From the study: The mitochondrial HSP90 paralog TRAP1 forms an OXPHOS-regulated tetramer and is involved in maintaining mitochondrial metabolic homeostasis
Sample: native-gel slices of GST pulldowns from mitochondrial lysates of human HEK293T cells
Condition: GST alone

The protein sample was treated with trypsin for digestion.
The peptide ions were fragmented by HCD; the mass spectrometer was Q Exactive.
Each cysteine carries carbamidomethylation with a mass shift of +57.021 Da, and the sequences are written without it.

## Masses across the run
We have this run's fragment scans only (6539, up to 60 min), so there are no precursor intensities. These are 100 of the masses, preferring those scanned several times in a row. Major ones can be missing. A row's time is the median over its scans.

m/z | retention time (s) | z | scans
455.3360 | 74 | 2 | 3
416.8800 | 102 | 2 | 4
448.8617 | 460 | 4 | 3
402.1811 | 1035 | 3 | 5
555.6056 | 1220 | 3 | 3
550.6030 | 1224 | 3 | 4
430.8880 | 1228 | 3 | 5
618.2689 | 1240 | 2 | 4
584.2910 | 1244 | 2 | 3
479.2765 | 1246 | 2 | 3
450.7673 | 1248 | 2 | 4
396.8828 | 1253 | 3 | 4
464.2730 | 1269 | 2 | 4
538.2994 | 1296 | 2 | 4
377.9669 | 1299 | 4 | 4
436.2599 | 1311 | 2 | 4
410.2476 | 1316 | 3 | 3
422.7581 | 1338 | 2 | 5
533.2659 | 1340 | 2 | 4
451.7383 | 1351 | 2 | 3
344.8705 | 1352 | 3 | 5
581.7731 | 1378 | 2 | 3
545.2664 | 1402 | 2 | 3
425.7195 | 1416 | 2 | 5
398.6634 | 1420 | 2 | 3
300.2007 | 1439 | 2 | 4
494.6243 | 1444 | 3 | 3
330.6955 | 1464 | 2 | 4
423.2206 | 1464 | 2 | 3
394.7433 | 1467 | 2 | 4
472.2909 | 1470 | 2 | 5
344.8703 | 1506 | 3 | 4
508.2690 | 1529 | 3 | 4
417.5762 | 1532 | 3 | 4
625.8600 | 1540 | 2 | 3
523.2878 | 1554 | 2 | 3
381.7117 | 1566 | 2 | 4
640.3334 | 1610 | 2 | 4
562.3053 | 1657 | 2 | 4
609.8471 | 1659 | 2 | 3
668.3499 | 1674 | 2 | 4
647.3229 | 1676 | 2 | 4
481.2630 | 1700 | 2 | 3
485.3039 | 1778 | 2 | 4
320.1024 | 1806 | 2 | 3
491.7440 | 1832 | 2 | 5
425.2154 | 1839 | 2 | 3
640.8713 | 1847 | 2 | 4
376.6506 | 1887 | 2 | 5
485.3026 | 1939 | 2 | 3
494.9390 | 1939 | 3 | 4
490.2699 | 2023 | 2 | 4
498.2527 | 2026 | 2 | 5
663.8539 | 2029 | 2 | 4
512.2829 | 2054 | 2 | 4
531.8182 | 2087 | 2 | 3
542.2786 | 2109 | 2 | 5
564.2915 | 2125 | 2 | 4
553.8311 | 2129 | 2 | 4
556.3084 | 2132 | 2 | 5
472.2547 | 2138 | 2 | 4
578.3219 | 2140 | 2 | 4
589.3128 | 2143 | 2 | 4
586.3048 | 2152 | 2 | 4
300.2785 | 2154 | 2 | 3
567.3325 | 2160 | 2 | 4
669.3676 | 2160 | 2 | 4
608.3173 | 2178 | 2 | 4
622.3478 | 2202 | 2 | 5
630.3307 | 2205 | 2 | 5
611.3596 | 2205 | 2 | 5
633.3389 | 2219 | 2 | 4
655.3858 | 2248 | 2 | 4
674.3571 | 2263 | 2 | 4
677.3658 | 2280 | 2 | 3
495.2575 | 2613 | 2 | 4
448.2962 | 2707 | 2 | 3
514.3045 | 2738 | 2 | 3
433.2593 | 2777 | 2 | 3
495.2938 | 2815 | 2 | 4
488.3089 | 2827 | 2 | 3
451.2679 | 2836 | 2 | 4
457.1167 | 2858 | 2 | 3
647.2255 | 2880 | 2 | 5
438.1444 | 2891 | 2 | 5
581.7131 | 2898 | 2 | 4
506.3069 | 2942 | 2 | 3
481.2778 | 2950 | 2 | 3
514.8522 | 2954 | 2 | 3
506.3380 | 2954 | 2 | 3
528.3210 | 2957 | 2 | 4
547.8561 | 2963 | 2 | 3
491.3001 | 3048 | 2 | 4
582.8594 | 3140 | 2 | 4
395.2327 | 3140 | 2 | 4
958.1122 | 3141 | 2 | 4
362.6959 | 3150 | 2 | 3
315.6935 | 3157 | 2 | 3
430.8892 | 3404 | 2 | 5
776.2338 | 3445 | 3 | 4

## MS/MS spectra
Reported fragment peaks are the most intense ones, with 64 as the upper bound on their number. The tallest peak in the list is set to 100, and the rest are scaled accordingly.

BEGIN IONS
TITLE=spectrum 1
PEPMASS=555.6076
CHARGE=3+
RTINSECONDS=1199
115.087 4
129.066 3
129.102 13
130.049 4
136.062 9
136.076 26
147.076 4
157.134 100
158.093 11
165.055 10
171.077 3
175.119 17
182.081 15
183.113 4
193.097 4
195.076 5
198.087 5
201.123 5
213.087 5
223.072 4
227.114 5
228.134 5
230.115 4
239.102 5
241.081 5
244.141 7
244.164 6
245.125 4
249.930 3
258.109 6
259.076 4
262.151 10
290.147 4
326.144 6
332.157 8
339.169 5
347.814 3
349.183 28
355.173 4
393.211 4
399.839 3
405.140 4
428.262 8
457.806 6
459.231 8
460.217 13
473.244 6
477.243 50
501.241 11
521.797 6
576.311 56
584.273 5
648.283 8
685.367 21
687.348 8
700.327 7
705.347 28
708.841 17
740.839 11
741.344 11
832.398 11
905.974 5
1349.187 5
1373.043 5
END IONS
Peak annotations: [(157.134, "a2"), (576.311, "y5"), (477.243, "y4"), (705.347, "y6"), (349.183, "y3"), (685.367, "b6"), (708.841, "y12-CH4SO++"), (175.119, "y1"), (460.217, "y4-NH3"), (741.344, "y12++ M+1"), (158.093, "y1-NH3"), (832.398, "b7"), (501.241, "int. SRQE"), (740.839, "y12++"), (262.151, "y2"), (332.157, "y3-NH3"), (687.348, "y6-H2O"), (459.231, "y4-H2O"), (428.262, "b4"), (244.141, "y2-H2O"), (244.164, "a3"), (258.109, "int. QE"), (228.134, "int. VQ"), (201.123, "int. LS"), (245.125, "y2-NH3"), (230.115, "int. QE-CO"), (183.113, "int. LS-H2O")]
Top candidate: ALSRQEM[+15.9949]QEVQSSR
How sure: 99%

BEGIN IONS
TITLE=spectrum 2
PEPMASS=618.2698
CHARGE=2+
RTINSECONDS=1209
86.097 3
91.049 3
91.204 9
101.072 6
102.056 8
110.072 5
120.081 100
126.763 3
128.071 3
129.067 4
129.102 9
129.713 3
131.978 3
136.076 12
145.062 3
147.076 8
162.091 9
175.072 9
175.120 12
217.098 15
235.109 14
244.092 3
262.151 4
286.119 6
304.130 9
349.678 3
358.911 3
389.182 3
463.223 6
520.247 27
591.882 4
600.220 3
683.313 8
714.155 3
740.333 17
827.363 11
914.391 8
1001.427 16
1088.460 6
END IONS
Peak annotations: [(120.081, "Imm-F"), (520.247, "y6"), (740.333, "y8"), (1001.427, "y11"), (217.098, "b2-H2O"), (235.109, "b2"), (175.120, "y1"), (136.076, "Imm-Y"), (827.363, "y9"), (175.072, "int. SS"), (304.130, "b3-H2O"), (147.076, "int. SS-CO"), (914.391, "y10"), (683.313, "y7"), (463.223, "y5"), (1088.460, "y12"), (262.151, "y2"), (145.062, "int. SG"), (389.182, "y4-NH3")]
Top candidate: FSSSSGYGGGSSR
How sure: 99%

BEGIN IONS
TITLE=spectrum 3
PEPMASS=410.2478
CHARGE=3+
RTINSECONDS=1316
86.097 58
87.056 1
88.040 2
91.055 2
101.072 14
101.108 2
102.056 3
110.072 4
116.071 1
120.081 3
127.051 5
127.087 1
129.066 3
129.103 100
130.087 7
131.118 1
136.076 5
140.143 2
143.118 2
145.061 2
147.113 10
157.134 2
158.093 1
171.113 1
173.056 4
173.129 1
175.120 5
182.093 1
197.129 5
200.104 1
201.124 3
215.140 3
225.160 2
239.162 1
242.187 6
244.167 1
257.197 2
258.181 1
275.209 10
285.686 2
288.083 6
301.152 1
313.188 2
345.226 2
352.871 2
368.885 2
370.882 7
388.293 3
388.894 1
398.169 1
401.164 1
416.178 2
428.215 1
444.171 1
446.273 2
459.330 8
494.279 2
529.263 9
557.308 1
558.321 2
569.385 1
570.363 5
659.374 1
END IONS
Peak annotations: [(129.103, "y1-H2O"), (86.097, "Imm-L/I"), (101.072, "Imm-Q"), (275.209, "y2"), (147.113, "y1"), (529.263, "b5"), (459.330, "y4"), (130.087, "y1-NH3"), (242.187, "b2"), (288.083, "int. GDD"), (570.363, "y5-NH3"), (388.293, "y3"), (257.197, "y2-H2O"), (416.178, "int. KGDD"), (494.279, "y9++"), (88.040, "Imm-D"), (101.108, "Imm-K"), (558.321, "y10++"), (285.686, "y5-NH3++"), (313.188, "int. LQA"), (225.160, "b2-NH3"), (258.181, "y2-NH3"), (428.215, "int. DLQA"), (401.164, "int. GDDL"), (301.152, "int. KGD")]
Top candidate: LKGDDLQAIKK
How sure: 99%

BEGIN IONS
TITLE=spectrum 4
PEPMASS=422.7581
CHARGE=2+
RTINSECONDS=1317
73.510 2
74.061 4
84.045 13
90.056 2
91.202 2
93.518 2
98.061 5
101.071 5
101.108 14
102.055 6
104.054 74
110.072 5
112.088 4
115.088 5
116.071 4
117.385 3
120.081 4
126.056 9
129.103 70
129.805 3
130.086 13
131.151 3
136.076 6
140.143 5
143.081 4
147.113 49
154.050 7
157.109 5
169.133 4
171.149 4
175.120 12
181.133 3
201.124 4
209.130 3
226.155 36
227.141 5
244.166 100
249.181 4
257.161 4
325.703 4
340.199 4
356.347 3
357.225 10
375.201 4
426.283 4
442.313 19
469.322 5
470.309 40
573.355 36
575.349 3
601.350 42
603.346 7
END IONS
Peak annotations: [(244.166, "y2"), (104.054, "Imm-M"), (129.103, "y1-H2O"), (147.113, "y1"), (601.350, "b5"), (470.309, "b4"), (573.355, "a5"), (226.155, "y2-H2O"), (442.313, "a4"), (101.108, "Imm-K"), (130.086, "y1-NH3"), (357.225, "b3"), (227.141, "y2-NH3"), (112.088, "Imm-R-NH3"), (340.199, "b3-NH3"), (74.061, "Imm-T"), (201.124, "int. VT")]
Top candidate: RVTIMPK
How sure: 90%

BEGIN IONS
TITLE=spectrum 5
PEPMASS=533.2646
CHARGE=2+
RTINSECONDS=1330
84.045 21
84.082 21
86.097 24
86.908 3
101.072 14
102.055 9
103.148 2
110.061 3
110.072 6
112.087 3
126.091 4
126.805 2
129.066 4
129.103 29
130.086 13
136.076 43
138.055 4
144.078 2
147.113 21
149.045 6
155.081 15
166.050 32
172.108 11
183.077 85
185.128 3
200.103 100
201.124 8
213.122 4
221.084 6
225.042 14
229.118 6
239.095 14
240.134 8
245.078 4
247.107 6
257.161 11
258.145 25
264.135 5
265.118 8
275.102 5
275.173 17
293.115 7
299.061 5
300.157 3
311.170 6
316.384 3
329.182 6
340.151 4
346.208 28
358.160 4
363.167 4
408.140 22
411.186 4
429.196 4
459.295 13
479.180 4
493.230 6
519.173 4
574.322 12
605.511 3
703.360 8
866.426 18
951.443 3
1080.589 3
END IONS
Peak annotations: [(200.103, "b2"), (183.077, "b2-NH3"), (136.076, "Imm-Y"), (129.103, "y1-H2O"), (346.208, "y3"), (258.145, "y2-NH3"), (86.097, "Imm-L/I"), (408.140, "int. YED"), (147.113, "y1"), (84.045, "Imm-E-H2O"), (84.082, "Imm-K-NH3"), (866.426, "y7"), (275.173, "y2"), (101.072, "Imm-Q"), (459.295, "y4"), (130.086, "y1-NH3"), (574.322, "y5"), (257.161, "y2-H2O"), (172.108, "a2"), (102.055, "Imm-E"), (265.118, "int. YE-CO"), (201.124, "int. DI-CO"), (703.360, "y6"), (293.115, "int. YE"), (329.182, "y3-NH3"), (229.118, "int. DI"), (275.102, "int. YE-H2O"), (363.167, "b3"), (358.160, "int. EDI"), (245.078, "int. ED"), (429.196, "int. EDIA"), (340.151, "int. EDI-H2O"), (185.128, "int. IA"), (300.157, "int. DIA")]
Top candidate: AQYEDIAQK
How sure: 99%

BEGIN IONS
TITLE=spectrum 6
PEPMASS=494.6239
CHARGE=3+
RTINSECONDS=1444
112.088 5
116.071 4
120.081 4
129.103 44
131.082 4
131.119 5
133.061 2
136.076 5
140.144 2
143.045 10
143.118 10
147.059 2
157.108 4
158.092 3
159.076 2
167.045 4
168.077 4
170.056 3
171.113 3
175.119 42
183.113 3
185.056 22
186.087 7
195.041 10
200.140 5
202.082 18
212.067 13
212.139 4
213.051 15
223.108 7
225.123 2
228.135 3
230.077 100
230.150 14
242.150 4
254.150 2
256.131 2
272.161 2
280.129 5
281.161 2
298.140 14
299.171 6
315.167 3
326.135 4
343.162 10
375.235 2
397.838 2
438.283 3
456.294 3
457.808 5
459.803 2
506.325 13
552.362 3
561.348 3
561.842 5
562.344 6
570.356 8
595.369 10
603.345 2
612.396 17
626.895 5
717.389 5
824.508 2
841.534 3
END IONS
Peak annotations: [(230.077, "b2"), (175.119, "y1"), (202.082, "a2"), (612.396, "y5"), (213.051, "b2-NH3"), (230.150, "int. TK"), (212.067, "b2-H2O"), (506.325, "y9++"), (343.162, "b3"), (143.118, "int. GI-CO"), (595.369, "y5-NH3"), (570.356, "y10++"), (186.087, "int. QG"), (299.171, "int. IQG"), (562.344, "y10-NH3++ M+1"), (112.088, "Imm-R-NH3"), (561.842, "y10-NH3++"), (626.895, "y11++"), (200.140, "int. NI-CO"), (326.135, "b3-NH3"), (242.150, "int. IQ"), (212.139, "int. TK-H2O"), (157.108, "y1-H2O"), (841.534, "y7"), (158.092, "y1-NH3"), (171.113, "int. GI"), (315.167, "a3"), (228.135, "int. NI"), (438.283, "int. PAIR"), (561.348, "y10-H2O++"), (272.161, "int. GIT"), (824.508, "y7-NH3"), (254.150, "int. GIT-H2O")]
Top candidate: DNIQGITKPAIRR
How sure: 99%

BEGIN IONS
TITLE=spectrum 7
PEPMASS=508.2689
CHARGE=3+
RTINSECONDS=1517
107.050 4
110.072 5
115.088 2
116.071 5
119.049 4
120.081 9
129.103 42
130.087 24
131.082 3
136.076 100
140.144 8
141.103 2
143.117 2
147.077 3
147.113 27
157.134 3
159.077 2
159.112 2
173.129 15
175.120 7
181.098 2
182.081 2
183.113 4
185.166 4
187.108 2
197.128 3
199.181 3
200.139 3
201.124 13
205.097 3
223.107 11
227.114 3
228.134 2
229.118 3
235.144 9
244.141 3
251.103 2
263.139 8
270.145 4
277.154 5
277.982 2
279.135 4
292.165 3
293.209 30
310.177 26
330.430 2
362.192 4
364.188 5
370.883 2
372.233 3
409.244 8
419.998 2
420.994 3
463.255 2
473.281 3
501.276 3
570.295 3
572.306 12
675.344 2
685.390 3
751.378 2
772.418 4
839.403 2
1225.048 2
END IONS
Peak annotations: [(136.076, "Imm-Y"), (129.103, "y1-H2O"), (147.113, "y1"), (310.177, "y2"), (130.087, "y1-NH3"), (173.129, "int. SI-CO"), (201.124, "int. SI"), (572.306, "y4"), (223.107, "int. SY-CO"), (235.144, "int. YV-CO"), (263.139, "int. YV"), (409.244, "y3"), (364.188, "int. YSI"), (277.154, "int. IY"), (183.113, "int. SI-H2O"), (772.418, "y6"), (501.276, "b4"), (227.114, "b2-NH3"), (570.295, "b5-H2O"), (685.390, "y5"), (244.141, "b2"), (473.281, "a4"), (372.233, "b3"), (292.165, "y2-H2O"), (147.077, "y2-NH3++"), (463.255, "int. SIYV"), (751.378, "b6"), (251.103, "int. SY")]
Top candidate: SRKESYSIYVYK
How sure: 99%

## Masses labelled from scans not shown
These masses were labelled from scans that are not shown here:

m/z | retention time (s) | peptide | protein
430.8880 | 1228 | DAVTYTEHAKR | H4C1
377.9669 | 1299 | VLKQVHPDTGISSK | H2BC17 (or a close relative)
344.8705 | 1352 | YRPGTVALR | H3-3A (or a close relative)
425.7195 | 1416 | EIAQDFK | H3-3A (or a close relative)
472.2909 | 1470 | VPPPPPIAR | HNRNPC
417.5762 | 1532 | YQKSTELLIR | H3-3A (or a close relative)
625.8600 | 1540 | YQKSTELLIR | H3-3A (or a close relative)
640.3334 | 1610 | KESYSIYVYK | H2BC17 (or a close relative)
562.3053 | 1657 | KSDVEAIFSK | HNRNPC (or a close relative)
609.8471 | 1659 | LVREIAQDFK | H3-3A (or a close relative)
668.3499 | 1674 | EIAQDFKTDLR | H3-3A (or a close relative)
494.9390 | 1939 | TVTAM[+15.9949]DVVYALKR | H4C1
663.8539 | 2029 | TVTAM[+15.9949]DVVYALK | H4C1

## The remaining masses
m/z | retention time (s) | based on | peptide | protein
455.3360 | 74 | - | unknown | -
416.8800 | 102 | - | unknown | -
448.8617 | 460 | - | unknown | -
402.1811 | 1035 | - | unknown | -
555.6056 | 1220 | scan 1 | ALSRQEM[+15.9949]QEVQSSR | HNRNPA2B1
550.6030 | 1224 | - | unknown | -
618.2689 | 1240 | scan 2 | FSSSSGYGGGSSR | KRT9 (or a close relative), a contaminant
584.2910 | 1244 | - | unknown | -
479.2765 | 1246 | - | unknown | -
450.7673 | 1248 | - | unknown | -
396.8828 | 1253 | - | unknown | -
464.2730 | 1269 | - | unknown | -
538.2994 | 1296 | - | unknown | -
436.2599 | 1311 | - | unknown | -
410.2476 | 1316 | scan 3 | LKGDDLQAIKK | HNRNPC
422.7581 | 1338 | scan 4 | RVTIMPK | H3-3A (or a close relative)
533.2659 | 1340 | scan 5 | AQYEDIAQK | KRT1 (or a close relative), a contaminant
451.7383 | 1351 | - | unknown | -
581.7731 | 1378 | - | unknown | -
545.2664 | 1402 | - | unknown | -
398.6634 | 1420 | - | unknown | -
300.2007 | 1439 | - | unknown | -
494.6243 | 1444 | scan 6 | DNIQGITKPAIRR | H4C1
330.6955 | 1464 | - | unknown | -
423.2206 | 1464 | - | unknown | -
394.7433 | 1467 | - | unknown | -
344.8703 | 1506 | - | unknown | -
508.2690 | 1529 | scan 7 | SRKESYSIYVYK | H2BC17 (or a close relative)
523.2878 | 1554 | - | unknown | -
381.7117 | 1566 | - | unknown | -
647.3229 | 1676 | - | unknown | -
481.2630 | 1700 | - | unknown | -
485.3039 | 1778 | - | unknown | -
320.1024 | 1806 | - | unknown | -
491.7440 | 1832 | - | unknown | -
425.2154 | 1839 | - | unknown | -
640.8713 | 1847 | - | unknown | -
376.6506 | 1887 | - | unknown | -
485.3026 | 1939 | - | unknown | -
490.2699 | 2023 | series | probably a PEG-type polymer or detergent, in a series 44.026 Da apart in neutral mass | -
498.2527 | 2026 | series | probably a PEG-type polymer or detergent, in a series 44.026 Da apart in neutral mass | -
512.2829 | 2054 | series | probably a PEG-type polymer or detergent, in a series 44.026 Da apart in neutral mass | -
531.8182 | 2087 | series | probably a PEG-type polymer or detergent, in a series 44.026 Da apart in neutral mass | -
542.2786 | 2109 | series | probably a PEG-type polymer or detergent, in a series 44.026 Da apart in neutral mass | -
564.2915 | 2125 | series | probably a PEG-type polymer or detergent, in a series 44.026 Da apart in neutral mass | -
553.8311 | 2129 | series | probably a PEG-type polymer or detergent, in a series 44.026 Da apart in neutral mass | -
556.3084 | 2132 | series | probably a PEG-type polymer or detergent, in a series 44.026 Da apart in neutral mass | -
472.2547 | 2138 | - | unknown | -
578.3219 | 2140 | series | probably a PEG-type polymer or detergent, in a series 44.026 Da apart in neutral mass | -
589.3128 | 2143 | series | probably a PEG-type polymer or detergent, in a series 44.026 Da apart in neutral mass | -
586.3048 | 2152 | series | probably a PEG-type polymer or detergent, in a series 44.026 Da apart in neutral mass | -
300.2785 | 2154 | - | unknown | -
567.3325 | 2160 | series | probably a PEG-type polymer or detergent, in a series 44.026 Da apart in neutral mass | -
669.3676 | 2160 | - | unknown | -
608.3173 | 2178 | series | probably a PEG-type polymer or detergent, in a series 44.026 Da apart in neutral mass | -
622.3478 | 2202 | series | probably a PEG-type polymer or detergent, in a series 44.026 Da apart in neutral mass | -
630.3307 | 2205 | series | probably a PEG-type polymer or detergent, in a series 44.026 Da apart in neutral mass | -
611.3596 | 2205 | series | probably a PEG-type polymer or detergent, in a series 44.026 Da apart in neutral mass | -
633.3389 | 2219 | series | probably a PEG-type polymer or detergent, in a series 44.026 Da apart in neutral mass | -
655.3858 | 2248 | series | probably a PEG-type polymer or detergent, in a series 44.026 Da apart in neutral mass | -
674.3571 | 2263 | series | probably a PEG-type polymer or detergent, in a series 44.026 Da apart in neutral mass | -
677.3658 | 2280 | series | probably a PEG-type polymer or detergent, in a series 44.026 Da apart in neutral mass | -
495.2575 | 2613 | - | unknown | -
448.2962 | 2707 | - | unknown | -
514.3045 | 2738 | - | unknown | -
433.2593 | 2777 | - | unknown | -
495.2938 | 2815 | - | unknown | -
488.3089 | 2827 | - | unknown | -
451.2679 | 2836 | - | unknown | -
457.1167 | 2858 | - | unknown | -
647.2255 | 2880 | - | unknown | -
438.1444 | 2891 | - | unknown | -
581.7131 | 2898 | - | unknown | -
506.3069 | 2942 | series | probably a PEG-type polymer or detergent, in a series 44.026 Da apart in neutral mass | -
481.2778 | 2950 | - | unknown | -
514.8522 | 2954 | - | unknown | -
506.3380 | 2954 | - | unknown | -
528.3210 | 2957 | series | probably a PEG-type polymer or detergent, in a series 44.026 Da apart in neutral mass | -
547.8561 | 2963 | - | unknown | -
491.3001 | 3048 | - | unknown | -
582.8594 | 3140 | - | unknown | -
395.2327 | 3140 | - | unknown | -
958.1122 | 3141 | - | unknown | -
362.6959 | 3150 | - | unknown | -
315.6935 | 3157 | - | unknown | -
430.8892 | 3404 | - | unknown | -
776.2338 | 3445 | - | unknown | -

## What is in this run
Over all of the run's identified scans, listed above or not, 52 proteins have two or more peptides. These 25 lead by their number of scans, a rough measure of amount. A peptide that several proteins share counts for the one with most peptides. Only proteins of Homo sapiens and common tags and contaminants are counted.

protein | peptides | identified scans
Histone H4 (H4C1, P62805) | 15 | 92
Histone H3.3 (H3-3A, P84243) (or a close relative) | 12 | 70
Histone H2B type 1-O (H2BC17, P23527) (or a close relative) | 10 | 42
Trypsin (P00761, Sus scrofa), a common contaminant | 2 | 42
Histone H2A type 1-C (H2AC6, Q93077) (or a close relative) | 5 | 39
Heterogeneous nuclear ribonucleoproteins C1/C2 (HNRNPC, P07910) | 15 | 33
Histone H1.2 (H1-2, P16403) | 15 | 29
Keratin, type I cytoskeletal 9 (KRT9, P35527), a common contaminant | 15 | 24
Elongation factor 1-gamma (EEF1G, P26641) | 14 | 23
Keratin, type II cytoskeletal 1 (KRT1, P04264), a common contaminant | 14 | 22
Keratin, type I cytoskeletal 10 (KRT10, P13645), a common contaminant | 15 | 18
Keratin, type II cytoskeletal 2 epidermal (KRT2, P35908), a common contaminant | 11 | 14
Histone H2B type 1-H (H2BC9, Q93079) (or a close relative) | 3 | 13
Heterogeneous nuclear ribonucleoproteins A2/B1 (HNRNPA2B1, P22626) | 8 | 12
Ubiquitin-ribosomal protein eL40 fusion protein (UBA52, P62987) (or a close relative) | 4 | 11
Large ribosomal subunit protein eL22 (RPL22, P35268) | 5 | 10
Large ribosomal subunit protein uL24 (RPL26, P61254) | 8 | 8
Heterogeneous nuclear ribonucleoprotein A1 (HNRNPA1, P09651) | 7 | 7
Carbonyl reductase [NADPH] 1 (CBR1, P16152) | 6 | 7
Y-box-binding protein 1 (YBX1, P67809) | 6 | 7
Nucleophosmin (NPM1, P06748) | 6 | 6
High mobility group protein HMG-I/HMG-Y (HMGA1, P17096) | 4 | 6
Large ribosomal subunit protein eL29 (RPL29, P47914) | 4 | 6
High mobility group protein HMGI-C (HMGA2, P52926) | 3 | 6
Actin, cytoplasmic 2 (ACTG1, P63261) (or a close relative) | 5 | 5